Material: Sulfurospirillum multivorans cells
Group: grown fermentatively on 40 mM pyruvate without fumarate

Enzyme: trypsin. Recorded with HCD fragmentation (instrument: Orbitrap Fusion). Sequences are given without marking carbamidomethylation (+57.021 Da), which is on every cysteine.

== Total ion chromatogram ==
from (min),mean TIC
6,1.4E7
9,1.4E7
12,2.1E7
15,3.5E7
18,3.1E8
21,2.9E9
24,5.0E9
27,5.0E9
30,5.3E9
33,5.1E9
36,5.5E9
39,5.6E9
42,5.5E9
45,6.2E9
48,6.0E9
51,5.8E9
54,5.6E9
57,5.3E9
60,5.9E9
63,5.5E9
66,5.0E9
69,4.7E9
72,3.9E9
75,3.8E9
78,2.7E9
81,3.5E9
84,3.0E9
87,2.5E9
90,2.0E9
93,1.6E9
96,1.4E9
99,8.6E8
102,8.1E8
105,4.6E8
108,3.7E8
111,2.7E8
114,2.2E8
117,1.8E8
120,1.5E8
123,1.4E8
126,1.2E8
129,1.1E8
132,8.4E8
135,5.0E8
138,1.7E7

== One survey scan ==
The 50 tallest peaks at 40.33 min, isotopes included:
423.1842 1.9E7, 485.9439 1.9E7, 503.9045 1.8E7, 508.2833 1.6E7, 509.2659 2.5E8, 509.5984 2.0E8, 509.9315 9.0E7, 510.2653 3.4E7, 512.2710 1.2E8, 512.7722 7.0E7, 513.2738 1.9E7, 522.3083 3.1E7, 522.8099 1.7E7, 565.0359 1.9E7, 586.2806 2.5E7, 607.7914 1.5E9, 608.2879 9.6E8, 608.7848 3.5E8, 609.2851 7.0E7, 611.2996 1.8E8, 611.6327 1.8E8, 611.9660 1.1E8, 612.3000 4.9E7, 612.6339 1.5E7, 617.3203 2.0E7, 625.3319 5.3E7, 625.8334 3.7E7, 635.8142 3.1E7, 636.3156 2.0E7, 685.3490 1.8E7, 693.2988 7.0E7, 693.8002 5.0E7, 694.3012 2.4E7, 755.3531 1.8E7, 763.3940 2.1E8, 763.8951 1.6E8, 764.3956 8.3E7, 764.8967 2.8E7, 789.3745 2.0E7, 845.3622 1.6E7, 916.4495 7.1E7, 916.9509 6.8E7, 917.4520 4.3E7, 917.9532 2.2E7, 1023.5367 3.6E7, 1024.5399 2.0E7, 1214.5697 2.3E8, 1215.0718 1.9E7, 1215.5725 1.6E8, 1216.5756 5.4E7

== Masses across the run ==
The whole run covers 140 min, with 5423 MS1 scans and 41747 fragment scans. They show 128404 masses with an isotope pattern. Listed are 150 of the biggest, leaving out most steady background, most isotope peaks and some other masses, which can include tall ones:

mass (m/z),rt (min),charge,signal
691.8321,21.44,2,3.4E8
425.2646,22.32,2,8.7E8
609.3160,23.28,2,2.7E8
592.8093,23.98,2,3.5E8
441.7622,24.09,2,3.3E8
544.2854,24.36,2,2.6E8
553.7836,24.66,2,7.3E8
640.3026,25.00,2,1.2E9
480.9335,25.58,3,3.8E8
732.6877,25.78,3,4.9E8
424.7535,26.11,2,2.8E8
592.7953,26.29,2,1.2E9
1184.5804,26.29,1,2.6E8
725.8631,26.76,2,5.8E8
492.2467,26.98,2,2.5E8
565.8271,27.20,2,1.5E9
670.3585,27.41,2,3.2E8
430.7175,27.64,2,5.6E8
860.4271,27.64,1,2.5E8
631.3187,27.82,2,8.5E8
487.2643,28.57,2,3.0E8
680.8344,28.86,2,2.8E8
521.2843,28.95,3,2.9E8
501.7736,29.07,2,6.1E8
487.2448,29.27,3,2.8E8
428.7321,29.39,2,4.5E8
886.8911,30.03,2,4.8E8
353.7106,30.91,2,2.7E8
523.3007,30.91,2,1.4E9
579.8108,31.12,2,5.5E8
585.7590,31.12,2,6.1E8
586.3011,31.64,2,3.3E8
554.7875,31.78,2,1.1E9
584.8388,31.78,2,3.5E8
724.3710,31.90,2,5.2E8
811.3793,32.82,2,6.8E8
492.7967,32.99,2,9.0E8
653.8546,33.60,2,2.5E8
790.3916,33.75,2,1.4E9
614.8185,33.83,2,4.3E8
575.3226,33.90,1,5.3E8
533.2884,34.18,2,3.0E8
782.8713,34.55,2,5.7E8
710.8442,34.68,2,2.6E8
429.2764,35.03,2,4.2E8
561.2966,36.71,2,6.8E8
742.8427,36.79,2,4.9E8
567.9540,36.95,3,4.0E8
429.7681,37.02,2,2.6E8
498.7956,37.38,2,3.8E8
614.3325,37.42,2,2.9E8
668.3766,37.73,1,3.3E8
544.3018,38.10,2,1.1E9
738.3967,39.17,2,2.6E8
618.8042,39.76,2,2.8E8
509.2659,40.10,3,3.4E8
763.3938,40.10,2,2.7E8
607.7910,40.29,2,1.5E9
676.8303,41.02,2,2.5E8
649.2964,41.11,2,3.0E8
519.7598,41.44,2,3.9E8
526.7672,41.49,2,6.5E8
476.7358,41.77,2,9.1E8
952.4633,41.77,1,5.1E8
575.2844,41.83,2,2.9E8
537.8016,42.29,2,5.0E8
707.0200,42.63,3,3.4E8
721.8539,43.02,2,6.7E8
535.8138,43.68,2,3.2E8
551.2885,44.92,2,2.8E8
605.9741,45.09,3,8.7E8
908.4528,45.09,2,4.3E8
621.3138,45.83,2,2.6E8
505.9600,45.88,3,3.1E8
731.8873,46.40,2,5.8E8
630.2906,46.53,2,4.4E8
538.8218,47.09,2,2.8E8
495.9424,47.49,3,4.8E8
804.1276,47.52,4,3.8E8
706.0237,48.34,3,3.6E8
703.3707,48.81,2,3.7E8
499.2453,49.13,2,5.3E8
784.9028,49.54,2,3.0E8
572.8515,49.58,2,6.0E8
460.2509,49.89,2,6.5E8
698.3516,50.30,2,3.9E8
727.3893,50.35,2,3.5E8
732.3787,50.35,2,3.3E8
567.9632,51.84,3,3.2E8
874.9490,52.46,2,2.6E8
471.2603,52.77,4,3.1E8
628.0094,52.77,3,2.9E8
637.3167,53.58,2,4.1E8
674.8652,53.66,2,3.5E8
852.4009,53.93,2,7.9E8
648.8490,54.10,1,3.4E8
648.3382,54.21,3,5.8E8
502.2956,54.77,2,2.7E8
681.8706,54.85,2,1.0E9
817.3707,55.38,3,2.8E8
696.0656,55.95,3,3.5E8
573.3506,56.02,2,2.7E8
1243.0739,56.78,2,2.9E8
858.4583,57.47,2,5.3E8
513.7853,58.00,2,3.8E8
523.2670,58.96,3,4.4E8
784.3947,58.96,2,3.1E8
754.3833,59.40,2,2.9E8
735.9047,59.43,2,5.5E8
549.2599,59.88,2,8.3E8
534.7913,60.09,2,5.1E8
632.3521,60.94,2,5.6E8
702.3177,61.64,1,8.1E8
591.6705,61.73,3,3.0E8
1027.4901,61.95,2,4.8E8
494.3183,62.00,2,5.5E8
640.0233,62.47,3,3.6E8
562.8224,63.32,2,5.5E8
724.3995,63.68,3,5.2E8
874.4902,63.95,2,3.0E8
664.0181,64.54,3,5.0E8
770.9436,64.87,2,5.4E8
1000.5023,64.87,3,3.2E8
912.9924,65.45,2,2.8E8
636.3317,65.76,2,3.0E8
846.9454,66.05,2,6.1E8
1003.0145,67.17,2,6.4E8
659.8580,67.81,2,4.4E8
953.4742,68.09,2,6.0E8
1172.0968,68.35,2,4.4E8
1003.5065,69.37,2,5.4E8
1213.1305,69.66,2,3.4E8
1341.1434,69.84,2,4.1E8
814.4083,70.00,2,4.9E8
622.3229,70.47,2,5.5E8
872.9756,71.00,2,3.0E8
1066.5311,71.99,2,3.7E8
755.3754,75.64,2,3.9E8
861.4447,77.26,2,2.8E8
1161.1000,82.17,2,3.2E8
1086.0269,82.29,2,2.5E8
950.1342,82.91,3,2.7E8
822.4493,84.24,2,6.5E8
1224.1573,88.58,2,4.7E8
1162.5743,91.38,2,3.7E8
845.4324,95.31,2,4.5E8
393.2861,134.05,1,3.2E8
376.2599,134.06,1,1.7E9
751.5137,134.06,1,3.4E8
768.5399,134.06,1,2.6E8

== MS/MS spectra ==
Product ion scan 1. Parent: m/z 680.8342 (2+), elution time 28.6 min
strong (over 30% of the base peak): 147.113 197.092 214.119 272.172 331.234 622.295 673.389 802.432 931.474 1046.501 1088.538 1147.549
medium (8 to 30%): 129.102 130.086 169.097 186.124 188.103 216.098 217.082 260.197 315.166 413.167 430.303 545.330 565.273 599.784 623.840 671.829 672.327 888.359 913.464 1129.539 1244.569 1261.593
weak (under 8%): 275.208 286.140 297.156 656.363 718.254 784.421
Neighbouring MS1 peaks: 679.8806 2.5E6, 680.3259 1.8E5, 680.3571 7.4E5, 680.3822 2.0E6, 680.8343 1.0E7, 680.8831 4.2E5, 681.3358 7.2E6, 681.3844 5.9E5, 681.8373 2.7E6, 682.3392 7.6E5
Peak annotations: 129.102 y1-H2O, 130.086 y1-NH3, 147.113 y1, 186.124 a2, 188.103 NT-CO internal, 197.092 b2-NH3, 214.119 b2, 216.098 NT internal, 217.082 TD internal, 260.197 y2, 286.140 DVA internal, 297.156 b3-H2O, 315.166 b3, 331.234 y3, 413.167 b4-NH3, 430.303 y4, 545.330 y5, 565.273 y10-H2O++, 622.295 y11-H2O++, 656.363 y6-NH3, 671.829 parent-H2O++, 672.327 parent-NH3++, 673.389 y6, 784.421 y7-H2O, 802.432 y7, 913.464 y8-H2O, 931.474 y8, 1046.501 y9, 1129.539 y10-H2O, 1147.549 y10, 1244.569 y11-NH3, 1261.593 y11
Proposed peptide: VNTDEEQDVAIK
Conf.: firm
Other candidates: n/a

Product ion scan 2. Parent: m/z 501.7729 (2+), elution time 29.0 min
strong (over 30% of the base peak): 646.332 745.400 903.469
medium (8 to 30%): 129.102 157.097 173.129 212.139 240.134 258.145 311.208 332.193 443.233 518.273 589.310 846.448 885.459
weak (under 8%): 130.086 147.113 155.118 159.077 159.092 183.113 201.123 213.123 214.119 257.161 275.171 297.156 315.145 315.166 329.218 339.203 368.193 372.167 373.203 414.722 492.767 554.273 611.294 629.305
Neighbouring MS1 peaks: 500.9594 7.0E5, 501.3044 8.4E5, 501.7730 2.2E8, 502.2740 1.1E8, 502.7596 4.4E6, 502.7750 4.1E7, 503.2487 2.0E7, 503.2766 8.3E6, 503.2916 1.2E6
Peak annotations: 129.102 a2, 130.086 y1-NH3, 147.113 y1, 157.097 b2, 159.077 GT internal, 159.092 immonium W, 173.129 TV-CO internal, 183.113 TV-H2O internal, 201.123 TV internal, 240.134 b3-H2O, 257.161 y2-H2O, 258.145 b3, 275.171 y2, 315.145 GAW internal, 315.166 y3-NH3, 332.193 y3, 339.203 b4-H2O, 372.167 WGQ internal, 373.203 y7++, 414.722 y8-H2O++, 443.233 y9-H2O++, 492.767 parent-H2O++, 518.273 y4, 589.310 y5, 629.305 y6-NH3, 646.332 y6, 745.400 y7, 846.448 y8, 885.459 y9-H2O, 903.469 y9
Proposed peptide: VGTVGAWGQK
Conf.: firm
Other candidates: n/a

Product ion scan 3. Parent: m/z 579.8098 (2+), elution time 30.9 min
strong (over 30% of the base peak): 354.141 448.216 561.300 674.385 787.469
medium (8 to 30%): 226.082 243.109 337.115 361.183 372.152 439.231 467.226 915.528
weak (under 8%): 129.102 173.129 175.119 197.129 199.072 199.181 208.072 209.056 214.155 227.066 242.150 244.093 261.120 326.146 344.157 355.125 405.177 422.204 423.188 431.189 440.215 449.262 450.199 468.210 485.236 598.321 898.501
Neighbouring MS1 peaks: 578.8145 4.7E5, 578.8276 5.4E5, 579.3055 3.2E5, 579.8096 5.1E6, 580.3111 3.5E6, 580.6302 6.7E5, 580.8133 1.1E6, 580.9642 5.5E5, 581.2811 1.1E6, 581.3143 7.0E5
Peak annotations: 175.119 y1, 214.155 QI-CO internal, 226.082 b2-H2O, 227.066 b2-NH3, 242.150 QI internal, 243.109 NQ internal, 244.093 b2, 344.157 a3, 354.141 b3-H2O, 355.125 b3-NH3, 361.183 y3, 372.152 b3, 431.189 y4-NH3, 448.216 y4, 449.262 y8-H2O++, 467.226 b4-H2O, 468.210 b4-NH3, 485.236 b4, 561.300 y5, 598.321 b5, 674.385 y6, 787.469 y7, 898.501 y8-NH3, 915.528 y8
Proposed peptide: ENQIIISGER
Conf.: fair
Other candidates: ENQLIISGER (speculative)
The sequence fits with Ile and with Leu.

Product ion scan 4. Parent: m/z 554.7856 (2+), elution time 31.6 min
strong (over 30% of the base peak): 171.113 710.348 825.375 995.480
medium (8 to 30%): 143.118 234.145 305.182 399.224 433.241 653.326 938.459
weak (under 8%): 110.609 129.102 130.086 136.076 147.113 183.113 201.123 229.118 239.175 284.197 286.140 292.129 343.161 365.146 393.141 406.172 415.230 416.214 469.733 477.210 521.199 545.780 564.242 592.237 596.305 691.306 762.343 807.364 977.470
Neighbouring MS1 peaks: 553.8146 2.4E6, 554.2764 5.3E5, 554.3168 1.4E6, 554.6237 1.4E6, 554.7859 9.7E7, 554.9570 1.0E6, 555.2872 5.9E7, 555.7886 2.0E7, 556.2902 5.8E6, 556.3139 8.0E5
Peak annotations: 129.102 y1-H2O, 130.086 y1-NH3, 136.076 immonium Y, 143.118 a2, 147.113 y1, 171.113 b2, 201.123 LD-CO internal, 229.118 LD internal, 234.145 y2, 284.197 b3, 286.140 GLD internal, 292.129 YQ internal, 305.182 y3, 343.161 GLDG internal, 393.141 DGGY internal, 399.224 b4, 406.172 GGYQ internal, 415.230 y4-H2O, 416.214 y4-NH3, 433.241 y4, 469.733 y9++, 545.780 parent-H2O++, 596.305 y5, 653.326 y6, 710.348 y7, 807.364 y8-H2O, 825.375 y8, 938.459 y9, 977.470 y10-H2O, 995.480 y10
Proposed peptide: IGLDGGYQASK
Conf.: firm
Other candidates: n/a

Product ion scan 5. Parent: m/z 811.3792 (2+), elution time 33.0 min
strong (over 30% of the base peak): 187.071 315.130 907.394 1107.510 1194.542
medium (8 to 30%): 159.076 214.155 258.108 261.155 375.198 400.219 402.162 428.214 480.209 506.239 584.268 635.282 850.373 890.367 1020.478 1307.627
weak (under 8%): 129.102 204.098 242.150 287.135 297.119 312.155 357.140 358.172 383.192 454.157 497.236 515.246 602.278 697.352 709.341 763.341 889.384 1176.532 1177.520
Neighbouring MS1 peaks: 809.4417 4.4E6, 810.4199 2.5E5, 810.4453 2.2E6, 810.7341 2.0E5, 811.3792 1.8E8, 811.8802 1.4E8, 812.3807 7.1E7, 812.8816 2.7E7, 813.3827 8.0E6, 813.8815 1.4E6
Peak annotations: 129.102 y1-H2O, 159.076 a2, 187.071 b2, 214.155 QI-CO internal, 242.150 QI internal, 258.108 EQ internal, 261.155 y2, 287.135 a3, 297.119 b3-H2O, 315.130 b3, 358.172 y3-NH3, 375.198 y3, 400.219 a4, 402.162 GSQE internal, 428.214 b4, 497.236 b5-H2O, 506.239 y4, 515.246 b5, 584.268 b6-H2O, 602.278 b6, 635.282 y5, 697.352 b7-H2O, 709.341 y13-H2O++, 763.341 y6, 850.373 y7, 889.384 y8-H2O, 890.367 y8-NH3, 907.394 y8, 1020.478 y9, 1107.510 y10, 1176.532 y11-H2O, 1177.520 y11-NH3, 1194.542 y11, 1307.627 y12
Proposed peptide: GEQISSIGSQEMNNK
Conf.: firm
Other candidates: n/a

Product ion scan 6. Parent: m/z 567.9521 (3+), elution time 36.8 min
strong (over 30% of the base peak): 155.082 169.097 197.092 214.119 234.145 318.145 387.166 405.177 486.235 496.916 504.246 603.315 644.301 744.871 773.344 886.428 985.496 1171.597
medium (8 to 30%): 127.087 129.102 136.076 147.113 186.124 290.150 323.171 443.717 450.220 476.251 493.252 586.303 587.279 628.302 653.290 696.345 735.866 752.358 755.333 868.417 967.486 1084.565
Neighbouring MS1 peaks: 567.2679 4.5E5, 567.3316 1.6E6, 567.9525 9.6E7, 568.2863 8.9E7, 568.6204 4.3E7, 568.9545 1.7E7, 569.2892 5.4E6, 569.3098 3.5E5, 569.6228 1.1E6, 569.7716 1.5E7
Peak annotations: 127.087 PG-CO internal, 129.102 y1-H2O, 136.076 immonium Y, 147.113 y1, 155.082 PG internal, 186.124 a2, 197.092 b2-NH3, 214.119 b2, 234.145 y2, 318.145 PGY internal, 405.177 PGYS internal, 443.717 y8++, 450.220 y4, 493.252 y9++, 496.916 y14+++, 504.246 PGYSV internal, 586.303 y11++, 587.279 y5, 603.315 PGYSVV internal, 644.301 y6, 696.345 y13++, 735.866 y14-H2O++, 744.871 y14++, 755.333 y7-H2O, 773.344 y7, 868.417 y8-H2O, 886.428 y8, 967.486 y9-H2O, 985.496 y9, 1084.565 y10, 1171.597 y11
Proposed peptide: VNPGYSVVLEGHTDSK
Conf.: firm
Other candidates: n/a

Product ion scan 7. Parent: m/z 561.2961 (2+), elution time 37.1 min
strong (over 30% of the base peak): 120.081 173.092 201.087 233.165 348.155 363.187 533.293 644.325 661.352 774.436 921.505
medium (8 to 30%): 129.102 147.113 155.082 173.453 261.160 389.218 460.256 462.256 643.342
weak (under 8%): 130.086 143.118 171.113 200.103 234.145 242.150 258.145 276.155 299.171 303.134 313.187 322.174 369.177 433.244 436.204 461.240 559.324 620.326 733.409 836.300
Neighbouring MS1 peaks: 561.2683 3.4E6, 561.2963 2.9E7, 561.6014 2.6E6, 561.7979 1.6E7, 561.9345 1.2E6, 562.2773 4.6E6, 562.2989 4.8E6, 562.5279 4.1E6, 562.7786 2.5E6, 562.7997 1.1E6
Peak annotations: 120.081 immonium F, 129.102 y1-H2O, 130.086 y1-NH3, 143.118 AV-CO internal, 147.113 y1, 171.113 AV internal, 173.092 a2, 200.103 QA internal, 201.087 b2, 233.165 FI-CO internal, 242.150 IQ internal, 258.145 y2-H2O, 261.160 FI internal, 276.155 y2, 299.171 QAV internal, 313.187 IQA internal, 322.174 y6-H2O++, 348.155 b3, 363.187 y3, 389.218 FIQ internal, 433.244 a4, 460.256 FIQA internal, 461.240 b4, 462.256 y4, 533.293 y5, 643.342 y6-H2O, 644.325 y6-NH3, 661.352 y6, 774.436 y7, 921.505 y8
Proposed peptide: AEFIQAVSEK
Conf.: firm
Other candidates: n/a

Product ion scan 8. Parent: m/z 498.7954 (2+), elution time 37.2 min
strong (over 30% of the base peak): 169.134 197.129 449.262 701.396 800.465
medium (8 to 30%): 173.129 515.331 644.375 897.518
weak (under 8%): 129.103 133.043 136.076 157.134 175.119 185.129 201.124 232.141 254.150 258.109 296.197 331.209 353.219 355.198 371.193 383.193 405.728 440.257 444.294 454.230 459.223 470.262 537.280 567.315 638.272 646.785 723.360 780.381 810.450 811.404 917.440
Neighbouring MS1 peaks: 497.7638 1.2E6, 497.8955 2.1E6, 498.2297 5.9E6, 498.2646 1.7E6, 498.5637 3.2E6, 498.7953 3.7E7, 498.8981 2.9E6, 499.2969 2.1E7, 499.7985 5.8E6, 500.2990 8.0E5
Peak annotations: 157.134 AL-CO internal, 169.134 a2, 175.119 y1, 185.129 AL internal, 197.129 b2, 232.141 y2, 254.150 PVG internal, 258.109 GEA internal, 296.197 b3, 331.209 y3, 353.219 b4, 371.193 GEAL internal, 383.193 PVGE internal, 440.257 y9-H2O++, 444.294 y4, 449.262 y9++, 454.230 PVGEA internal, 515.331 y5, 567.315 PVGEAL internal, 644.375 y6, 701.396 y7, 800.465 y8, 897.518 y9
Proposed peptide: VPVGEALVGR
Conf.: firm
Other candidates: n/a
Likely interfering peptide: TVCTNHGWGSAFR [z=3] - 201.124 b2, 537.280 y5, 723.360 y6, 780.381 y7, 917.440 y8

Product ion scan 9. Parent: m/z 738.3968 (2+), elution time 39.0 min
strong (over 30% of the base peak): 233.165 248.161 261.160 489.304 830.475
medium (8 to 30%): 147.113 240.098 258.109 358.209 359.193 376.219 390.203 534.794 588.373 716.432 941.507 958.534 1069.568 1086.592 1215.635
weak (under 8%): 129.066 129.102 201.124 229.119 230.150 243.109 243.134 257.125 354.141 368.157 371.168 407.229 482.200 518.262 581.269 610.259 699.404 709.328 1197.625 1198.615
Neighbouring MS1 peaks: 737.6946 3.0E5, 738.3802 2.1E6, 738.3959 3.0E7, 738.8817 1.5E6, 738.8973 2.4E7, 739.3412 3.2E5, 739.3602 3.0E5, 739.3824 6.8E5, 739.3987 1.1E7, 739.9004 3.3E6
Peak annotations: 129.102 y1-H2O, 147.113 y1, 230.150 y2-H2O, 233.165 a2, 240.098 EQ-H2O internal, 243.109 QN internal, 243.134 LE internal, 248.161 y2, 257.125 QQ internal, 258.109 EQ internal, 261.160 b2, 358.209 y3-H2O, 359.193 y3-NH3, 371.168 QQN internal, 376.219 y3, 390.203 b3, 407.229 y7-NH3++, 489.304 y4, 518.262 b4, 534.794 y9-H2O++, 588.373 y5, 699.404 y6-NH3, 716.432 y6, 830.475 y7, 941.507 y8-NH3, 958.534 y8, 1069.568 y9-NH3, 1086.592 y9, 1197.625 y10-H2O, 1198.615 y10-NH3, 1215.635 y10
Proposed peptide: FLEQQNQVLQTK
Conf.: firm
Other candidates: n/a

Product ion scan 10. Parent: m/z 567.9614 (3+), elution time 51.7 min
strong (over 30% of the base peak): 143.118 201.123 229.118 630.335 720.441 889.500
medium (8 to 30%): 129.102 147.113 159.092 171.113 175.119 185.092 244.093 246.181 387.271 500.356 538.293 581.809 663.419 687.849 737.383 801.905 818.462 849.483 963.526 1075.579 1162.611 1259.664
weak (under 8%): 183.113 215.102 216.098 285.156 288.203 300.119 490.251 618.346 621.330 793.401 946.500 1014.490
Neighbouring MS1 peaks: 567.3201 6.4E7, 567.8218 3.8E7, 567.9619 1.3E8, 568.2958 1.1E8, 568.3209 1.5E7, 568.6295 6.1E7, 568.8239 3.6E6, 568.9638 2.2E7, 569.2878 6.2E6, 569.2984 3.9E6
Peak annotations: 129.102 y1-H2O, 147.113 y1, 159.092 immonium W, 185.092 PS internal, 201.123 a2, 215.102 VD internal, 229.118 b2, 246.181 y2, 300.119 DPS internal, 490.251 y4, 538.293 y9++, 581.809 y10++, 618.346 y5, 621.330 y11-H2O++, 630.335 y11++, 687.849 y12++, 737.383 y13++, 801.905 y14++, 818.462 y7, 889.500 y8, 1075.579 y9, 1162.611 y10, 1259.664 y11
Proposed peptide: VEVDPSWASLKDEVK
Conf.: firm
Other candidates: n/a

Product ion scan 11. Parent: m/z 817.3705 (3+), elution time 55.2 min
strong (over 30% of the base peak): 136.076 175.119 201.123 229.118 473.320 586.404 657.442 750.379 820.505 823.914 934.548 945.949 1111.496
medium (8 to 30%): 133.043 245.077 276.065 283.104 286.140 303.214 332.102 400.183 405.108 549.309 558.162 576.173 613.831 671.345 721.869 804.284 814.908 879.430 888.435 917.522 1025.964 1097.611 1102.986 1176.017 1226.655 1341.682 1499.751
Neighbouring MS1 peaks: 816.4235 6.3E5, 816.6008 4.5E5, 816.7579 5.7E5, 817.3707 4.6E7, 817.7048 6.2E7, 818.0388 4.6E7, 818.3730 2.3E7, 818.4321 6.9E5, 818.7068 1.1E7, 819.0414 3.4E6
Peak annotations: 133.043 immonium C(cam), 136.076 immonium Y, 175.119 y1, 201.123 a2, 229.118 b2, 245.077 DE internal, 276.065 CD internal, 286.140 b3, 303.214 y2, 332.102 GNC internal, 400.183 b4, 405.108 CDE internal, 473.320 y4, 549.309 y9++, 586.404 y5, 613.831 y10++, 657.442 y6, 671.345 y11++, 721.869 y12++, 750.379 y13++, 804.284 b7, 814.908 y14-H2O++, 820.505 y7, 823.914 y14++, 879.430 y15-H2O++, 888.435 y15++, 917.522 y8-NH3, 934.548 y8, 945.949 y16++, 1025.964 y17++, 1097.611 y9, 1102.986 y19-NH3++, 1111.496 y19++, 1176.017 y20++, 1226.655 y10, 1341.682 y11, 1499.751 y13
Proposed peptide: VEGNCDEFGTDEYNYALGLKR
Conf.: firm
Other candidates: n/a

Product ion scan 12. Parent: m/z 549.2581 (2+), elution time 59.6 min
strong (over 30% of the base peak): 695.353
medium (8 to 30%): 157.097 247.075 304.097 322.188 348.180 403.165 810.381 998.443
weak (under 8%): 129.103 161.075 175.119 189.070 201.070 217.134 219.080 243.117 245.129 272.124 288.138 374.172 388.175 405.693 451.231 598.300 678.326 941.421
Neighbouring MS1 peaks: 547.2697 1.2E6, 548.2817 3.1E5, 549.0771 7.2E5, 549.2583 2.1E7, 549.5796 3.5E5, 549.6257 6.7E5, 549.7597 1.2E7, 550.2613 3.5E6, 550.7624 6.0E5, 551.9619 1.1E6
Peak annotations: 129.103 a2, 157.097 b2, 161.075 GM-CO internal, 175.119 y1, 189.070 GM internal, 217.134 PF-CO internal, 219.080 MD-CO internal, 245.129 PF internal, 247.075 MD internal, 288.138 b3, 304.097 GMD internal, 322.188 y2, 348.180 y5++, 374.172 PFE internal, 403.165 b4, 405.693 y6++, 451.231 y3, 598.300 y4, 678.326 y5-NH3, 695.353 y5, 810.381 y6, 941.421 y7, 998.443 y8
Proposed peptide: VGMDPFEFR
Conf.: firm
Other candidates: n/a

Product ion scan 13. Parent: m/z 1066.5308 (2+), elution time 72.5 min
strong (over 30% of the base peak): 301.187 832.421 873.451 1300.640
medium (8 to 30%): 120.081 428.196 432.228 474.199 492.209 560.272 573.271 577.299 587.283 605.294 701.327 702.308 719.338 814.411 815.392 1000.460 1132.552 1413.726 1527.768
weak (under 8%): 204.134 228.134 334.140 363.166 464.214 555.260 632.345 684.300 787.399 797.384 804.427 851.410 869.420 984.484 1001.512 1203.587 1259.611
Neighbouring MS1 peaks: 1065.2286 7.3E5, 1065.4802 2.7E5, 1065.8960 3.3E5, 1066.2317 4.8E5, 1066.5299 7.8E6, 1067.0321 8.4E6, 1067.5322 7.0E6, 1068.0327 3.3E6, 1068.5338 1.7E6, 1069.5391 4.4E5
Peak annotations: 120.081 immonium F, 204.134 y2, 228.134 IN internal, 301.187 y3, 334.140 FGE internal, 363.166 b4, 428.196 PAMQ internal, 432.228 y4, 464.214 a5, 474.199 b5-H2O, 492.209 b5, 573.271 PGSSIM internal, 577.299 a6, 587.283 b6-H2O, 605.294 b6, 632.345 y6, 701.327 b7-H2O, 702.308 b7-NH3, 719.338 b7, 804.427 a8, 814.411 b8-H2O, 815.392 b8-NH3, 832.421 b8, 873.451 y9, 984.484 y10-NH3, 1001.512 y10, 1132.552 y11, 1203.587 y12, 1259.611 b12, 1300.640 y13, 1413.726 y14, 1527.768 y15
Proposed peptide: TGFGEINLPAMQPGSSIMPGK
Conf.: firm
Other candidates: n/a

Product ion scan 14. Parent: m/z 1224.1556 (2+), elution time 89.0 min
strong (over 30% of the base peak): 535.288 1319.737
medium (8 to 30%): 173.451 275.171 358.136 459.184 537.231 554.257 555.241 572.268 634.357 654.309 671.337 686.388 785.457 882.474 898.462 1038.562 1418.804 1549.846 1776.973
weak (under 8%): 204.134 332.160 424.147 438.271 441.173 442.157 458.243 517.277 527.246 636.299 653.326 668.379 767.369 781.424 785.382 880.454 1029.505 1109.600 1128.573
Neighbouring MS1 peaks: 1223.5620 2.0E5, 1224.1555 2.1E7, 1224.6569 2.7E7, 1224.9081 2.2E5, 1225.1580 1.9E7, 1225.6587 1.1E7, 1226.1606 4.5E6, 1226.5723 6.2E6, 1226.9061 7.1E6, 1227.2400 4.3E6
Peak annotations: 204.134 y2, 275.171 y3, 332.160 PYA internal, 358.136 b4, 438.271 PIAGV internal, 441.173 b5-H2O, 442.157 b5-NH3, 459.184 b5, 535.288 y5, 554.257 b6-H2O, 555.241 b6-NH3, 572.268 b6, 634.357 y6, 653.326 b7-H2O, 654.309 b7-NH3, 671.337 b7, 767.369 b9-H2O, 781.424 y7, 785.382 b9, 880.454 b10-H2O, 882.474 y8, 898.462 b10, 1029.505 b11, 1038.562 y10, 1109.600 y11, 1128.573 b12, 1319.737 y13, 1418.804 y14, 1549.846 y15, 1776.973 y18
Proposed peptide: GNADTIVGGIMVPIAGVTFVPYAGK
Conf.: firm
Other candidates: n/a

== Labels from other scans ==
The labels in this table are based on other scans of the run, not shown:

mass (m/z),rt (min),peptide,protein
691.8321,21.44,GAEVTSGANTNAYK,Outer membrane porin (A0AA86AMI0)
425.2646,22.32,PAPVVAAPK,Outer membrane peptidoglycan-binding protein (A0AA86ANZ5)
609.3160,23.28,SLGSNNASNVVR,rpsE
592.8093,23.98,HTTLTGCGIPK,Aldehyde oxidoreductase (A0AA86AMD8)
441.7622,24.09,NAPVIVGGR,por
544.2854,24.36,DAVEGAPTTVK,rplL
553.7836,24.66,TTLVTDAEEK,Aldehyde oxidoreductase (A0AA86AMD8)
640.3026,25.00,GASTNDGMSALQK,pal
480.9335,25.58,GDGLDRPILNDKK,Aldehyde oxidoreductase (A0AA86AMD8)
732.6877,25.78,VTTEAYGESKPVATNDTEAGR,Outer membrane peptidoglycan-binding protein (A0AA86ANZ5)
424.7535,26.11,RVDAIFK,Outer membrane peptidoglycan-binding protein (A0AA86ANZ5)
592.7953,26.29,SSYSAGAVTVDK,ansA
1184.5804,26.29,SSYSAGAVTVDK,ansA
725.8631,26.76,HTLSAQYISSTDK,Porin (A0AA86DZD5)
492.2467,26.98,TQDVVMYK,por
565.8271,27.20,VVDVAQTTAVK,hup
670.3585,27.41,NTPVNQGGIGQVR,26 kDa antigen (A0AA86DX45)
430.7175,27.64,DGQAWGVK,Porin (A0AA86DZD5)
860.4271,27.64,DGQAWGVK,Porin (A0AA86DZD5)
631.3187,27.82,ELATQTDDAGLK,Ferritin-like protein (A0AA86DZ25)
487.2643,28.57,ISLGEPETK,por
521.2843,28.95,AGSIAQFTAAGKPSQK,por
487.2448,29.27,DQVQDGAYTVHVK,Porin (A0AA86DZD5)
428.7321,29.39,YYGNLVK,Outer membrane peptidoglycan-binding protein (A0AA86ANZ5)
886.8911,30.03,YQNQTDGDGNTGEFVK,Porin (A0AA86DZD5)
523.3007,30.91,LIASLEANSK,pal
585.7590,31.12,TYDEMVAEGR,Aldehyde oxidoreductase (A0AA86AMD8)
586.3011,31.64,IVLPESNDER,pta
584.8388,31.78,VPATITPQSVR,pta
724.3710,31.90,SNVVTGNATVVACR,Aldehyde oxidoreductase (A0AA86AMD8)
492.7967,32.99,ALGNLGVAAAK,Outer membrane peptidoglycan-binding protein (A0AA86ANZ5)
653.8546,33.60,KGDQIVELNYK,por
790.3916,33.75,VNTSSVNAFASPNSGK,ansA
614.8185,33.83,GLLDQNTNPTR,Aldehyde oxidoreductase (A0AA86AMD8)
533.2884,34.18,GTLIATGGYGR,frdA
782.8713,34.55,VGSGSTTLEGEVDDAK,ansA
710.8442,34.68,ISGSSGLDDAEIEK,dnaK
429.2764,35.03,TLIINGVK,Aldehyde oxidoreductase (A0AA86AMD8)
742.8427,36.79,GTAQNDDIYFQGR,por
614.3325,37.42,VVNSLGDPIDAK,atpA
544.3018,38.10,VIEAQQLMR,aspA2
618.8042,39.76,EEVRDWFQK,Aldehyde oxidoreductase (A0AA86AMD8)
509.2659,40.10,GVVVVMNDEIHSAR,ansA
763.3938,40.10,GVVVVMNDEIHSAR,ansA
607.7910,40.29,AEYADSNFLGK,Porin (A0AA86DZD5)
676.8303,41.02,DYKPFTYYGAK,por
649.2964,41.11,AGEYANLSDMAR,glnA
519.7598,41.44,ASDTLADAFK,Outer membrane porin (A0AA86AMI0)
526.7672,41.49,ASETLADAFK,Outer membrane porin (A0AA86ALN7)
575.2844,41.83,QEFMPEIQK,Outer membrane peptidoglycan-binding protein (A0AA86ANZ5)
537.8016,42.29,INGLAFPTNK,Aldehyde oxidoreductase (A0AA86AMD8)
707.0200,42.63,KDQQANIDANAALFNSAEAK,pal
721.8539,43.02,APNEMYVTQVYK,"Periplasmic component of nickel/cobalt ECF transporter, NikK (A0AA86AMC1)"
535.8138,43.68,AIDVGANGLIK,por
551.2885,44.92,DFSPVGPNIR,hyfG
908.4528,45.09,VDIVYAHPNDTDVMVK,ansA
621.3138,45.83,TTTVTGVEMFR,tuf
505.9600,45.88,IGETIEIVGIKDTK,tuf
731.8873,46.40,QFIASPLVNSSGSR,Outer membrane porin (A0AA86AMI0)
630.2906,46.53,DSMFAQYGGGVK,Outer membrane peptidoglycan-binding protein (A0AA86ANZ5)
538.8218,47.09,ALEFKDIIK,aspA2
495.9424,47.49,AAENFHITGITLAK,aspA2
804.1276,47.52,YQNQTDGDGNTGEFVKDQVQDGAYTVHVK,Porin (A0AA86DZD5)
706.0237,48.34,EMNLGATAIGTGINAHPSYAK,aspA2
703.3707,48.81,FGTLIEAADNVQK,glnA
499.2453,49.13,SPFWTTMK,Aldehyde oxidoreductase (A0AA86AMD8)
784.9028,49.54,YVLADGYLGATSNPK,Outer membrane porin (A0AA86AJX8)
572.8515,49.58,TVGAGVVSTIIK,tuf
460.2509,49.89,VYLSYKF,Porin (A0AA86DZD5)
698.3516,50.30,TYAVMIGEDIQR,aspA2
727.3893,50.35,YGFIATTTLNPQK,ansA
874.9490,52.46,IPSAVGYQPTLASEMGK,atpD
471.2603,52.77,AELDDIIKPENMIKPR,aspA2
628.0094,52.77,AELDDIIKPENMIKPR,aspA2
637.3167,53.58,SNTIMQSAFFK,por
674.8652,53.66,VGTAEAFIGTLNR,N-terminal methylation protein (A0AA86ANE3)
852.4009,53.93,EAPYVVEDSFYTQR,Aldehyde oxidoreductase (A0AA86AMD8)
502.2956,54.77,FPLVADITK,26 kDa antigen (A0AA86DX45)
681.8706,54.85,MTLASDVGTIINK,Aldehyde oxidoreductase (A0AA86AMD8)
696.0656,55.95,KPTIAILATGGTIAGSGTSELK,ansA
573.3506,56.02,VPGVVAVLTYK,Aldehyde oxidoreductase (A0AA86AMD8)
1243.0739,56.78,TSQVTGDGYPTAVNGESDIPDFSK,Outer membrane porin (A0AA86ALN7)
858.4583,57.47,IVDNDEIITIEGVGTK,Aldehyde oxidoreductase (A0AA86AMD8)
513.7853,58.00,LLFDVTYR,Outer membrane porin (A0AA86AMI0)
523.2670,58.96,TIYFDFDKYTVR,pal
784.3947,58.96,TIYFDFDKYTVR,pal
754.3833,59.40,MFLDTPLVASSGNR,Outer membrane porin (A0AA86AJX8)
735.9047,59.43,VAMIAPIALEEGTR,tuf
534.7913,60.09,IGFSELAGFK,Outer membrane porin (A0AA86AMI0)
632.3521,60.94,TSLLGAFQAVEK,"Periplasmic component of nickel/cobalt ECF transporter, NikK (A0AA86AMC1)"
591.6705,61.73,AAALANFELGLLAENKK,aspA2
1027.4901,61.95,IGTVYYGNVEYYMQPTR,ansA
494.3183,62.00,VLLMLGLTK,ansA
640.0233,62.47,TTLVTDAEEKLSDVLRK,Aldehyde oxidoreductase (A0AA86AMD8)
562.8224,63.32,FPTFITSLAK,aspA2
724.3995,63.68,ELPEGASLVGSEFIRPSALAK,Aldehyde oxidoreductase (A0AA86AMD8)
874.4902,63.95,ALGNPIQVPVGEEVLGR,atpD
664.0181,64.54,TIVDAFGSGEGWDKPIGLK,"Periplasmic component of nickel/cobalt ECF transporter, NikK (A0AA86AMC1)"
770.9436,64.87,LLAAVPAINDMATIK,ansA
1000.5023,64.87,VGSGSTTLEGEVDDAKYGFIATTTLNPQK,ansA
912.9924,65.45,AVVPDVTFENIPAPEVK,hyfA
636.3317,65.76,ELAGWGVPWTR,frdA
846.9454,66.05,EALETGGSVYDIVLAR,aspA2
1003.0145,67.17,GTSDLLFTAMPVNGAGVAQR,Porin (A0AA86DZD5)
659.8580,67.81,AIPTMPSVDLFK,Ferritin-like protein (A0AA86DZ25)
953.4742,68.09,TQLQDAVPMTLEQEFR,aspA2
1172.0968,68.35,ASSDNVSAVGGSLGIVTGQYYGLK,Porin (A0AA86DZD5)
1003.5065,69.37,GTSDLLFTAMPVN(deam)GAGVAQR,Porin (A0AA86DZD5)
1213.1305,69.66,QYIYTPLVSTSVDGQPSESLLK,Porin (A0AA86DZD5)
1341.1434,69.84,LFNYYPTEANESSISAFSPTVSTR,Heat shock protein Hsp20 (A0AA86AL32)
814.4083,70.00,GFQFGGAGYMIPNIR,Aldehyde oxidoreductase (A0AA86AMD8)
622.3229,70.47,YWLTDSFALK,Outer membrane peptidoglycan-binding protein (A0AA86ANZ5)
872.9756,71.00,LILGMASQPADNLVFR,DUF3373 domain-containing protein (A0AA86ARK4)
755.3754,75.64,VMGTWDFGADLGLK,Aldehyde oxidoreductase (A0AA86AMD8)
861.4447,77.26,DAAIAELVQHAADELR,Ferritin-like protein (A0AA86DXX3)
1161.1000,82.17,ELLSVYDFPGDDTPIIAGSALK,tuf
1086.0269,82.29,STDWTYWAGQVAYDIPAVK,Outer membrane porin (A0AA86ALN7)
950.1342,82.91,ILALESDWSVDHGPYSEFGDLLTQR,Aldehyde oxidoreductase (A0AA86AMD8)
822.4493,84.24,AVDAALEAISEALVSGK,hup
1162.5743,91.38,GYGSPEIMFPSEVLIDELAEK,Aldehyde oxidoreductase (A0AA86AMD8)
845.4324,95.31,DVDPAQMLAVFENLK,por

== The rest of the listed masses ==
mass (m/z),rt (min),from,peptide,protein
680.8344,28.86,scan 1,VNTDEEQDVAIK,trx
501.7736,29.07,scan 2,VGTVGAWGQK,tuf
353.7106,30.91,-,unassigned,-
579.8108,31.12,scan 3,ENQIIISGER (I or L uncertain),Heat shock protein Hsp20 (A0AA86AL32)
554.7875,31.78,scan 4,IGLDGGYQASK,Outer membrane porin (A0AA86ALN7)
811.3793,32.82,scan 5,GEQISSIGSQEMNNK,ansA
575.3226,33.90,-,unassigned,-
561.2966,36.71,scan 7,AEFIQAVSEK,hup
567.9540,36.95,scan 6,VNPGYSVVLEGHTDSK,Outer membrane peptidoglycan-binding protein (A0AA86ANZ5)
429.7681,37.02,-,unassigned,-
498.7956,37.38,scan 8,VPVGEALVGR,atpA
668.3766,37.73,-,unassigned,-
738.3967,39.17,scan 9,FLEQQNQVLQTK,"KRT1 of Homo sapiens (or a close relative), a contaminant"
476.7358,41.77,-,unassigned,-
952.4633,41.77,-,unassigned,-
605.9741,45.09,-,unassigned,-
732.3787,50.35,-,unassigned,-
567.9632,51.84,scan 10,VEVDPSWASLKDEVK,por
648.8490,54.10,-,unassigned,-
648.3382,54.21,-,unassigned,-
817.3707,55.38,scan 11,VEGNCDEFGTDEYNYALGLKR,pal
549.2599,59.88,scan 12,VGMDPFEFR,Aldehyde oxidoreductase (A0AA86AMD8)
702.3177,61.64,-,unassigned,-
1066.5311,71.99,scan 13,TGFGEINLPAMQPGSSIMPGK,aspA2
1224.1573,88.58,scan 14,GNADTIVGGIMVPIAGVTFVPYAGK,Porin (A0AA86DZD5)
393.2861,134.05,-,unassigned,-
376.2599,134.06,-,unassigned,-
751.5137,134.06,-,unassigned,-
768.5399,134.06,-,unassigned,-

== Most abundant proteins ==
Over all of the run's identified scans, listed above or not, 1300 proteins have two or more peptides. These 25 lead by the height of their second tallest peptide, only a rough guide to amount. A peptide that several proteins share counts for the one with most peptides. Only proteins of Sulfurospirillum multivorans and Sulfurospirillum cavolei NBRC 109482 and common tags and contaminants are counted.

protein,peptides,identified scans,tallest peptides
"L-asparagine amidohydrolase (ansA, A0AA86AQI4)",52,558,1.4E9 1.2E9 6.8E8
"Peptidoglycan-associated lipoprotein (pal, A0AA86ALS5)",22,144,1.4E9 1.2E9 4.4E8
"Outer membrane peptidoglycan-binding protein (SMUL_2633, A0AA86ANZ5)",42,267,9.0E8 8.7E8 5.5E8
"Aldehyde oxidoreductase (SMUL_2101, A0AA86AMD8)",104,896,1.0E9 8.3E8 7.9E8
"DNA-binding protein HU-beta (hup, A0AA86ALK1)",15,139,1.5E9 6.8E8 6.5E8
"Outer membrane porin (SMUL_0627, A0AA86ALN7)",23,550,1.1E9 6.5E8 2.9E8
"Porin (SMUL_3013, A0AA86DZD5)",43,544,1.5E9 6.5E8 6.4E8
"Aspartate ammonia-lyase (aspA2, A0AA86E0R0)",54,384,1.1E9 6.1E8 6.0E8
"Elongation factor Tu (tuf, A0AA86DX87)",41,250,6.1E8 6.0E8 5.5E8
"Periplasmic component of nickel/cobalt ECF transporter, NikK (SMUL_1631, A0AA86AMC1)",36,222,6.7E8 5.6E8 5.0E8
"Outer membrane porin (SMUL_0926, A0AA86AMI0)",27,305,5.8E8 5.1E8 3.9E8
"Pyruvate-ferredoxin/flavodoxin oxidoreductase (por, A0AA86AQI5)",124,698,4.9E8 4.5E8 4.1E8
"Ferritin-like protein (SMUL_1029, A0AA86DZ25)",16,45,8.5E8 4.4E8 2.5E8
"Heat shock protein Hsp20 (SMUL_0547, A0AA86AL32)",18,234,5.5E8 4.1E8 2.1E8
"Phosphate acetyltransferase (pta, A0AA86DY27)",59,177,3.5E8 3.3E8 2.1E8
"Fumarate reductase flavoprotein subunit (frdA, A0AA86AJI6)",67,207,3.0E8 3.0E8 2.3E8
"Glutamine synthetase (glnA, A0AA86E056)",35,190,3.7E8 3.0E8 2.4E8
"Outer membrane porin (SMUL_0636, A0AA86AJX8)",19,148,3.0E8 2.9E8 2.0E8
"ATP synthase subunit alpha (atpA, A0AA86AK57)",37,84,3.8E8 2.9E8 2.3E8
"26 kDa antigen (SMUL_0301, A0AA86DX45)",15,33,3.2E8 2.7E8 2.3E8
"ATP synthase subunit beta (atpD, A0AA86AK08)",44,160,3.0E8 2.6E8 2.4E8
"Chaperone protein DnaK (dnaK, A0AA86AMD5)",55,138,2.6E8 2.5E8 2.2E8
"DUF3373 domain-containing protein (SMUL_3260, A0AA86ARK4)",26,87,3.0E8 2.5E8 2.0E8
"Hydrogenase-4 component G, large subunit (hyfG, A0AA86ANG5)",48,129,2.8E8 2.3E8 2.2E8
"Amino acid ABC transporter, amino acid-binding protein LivJ/LivK-like (SMUL_0639, A0AA86AKH8)",24,128,2.4E8 2.3E8 2.3E8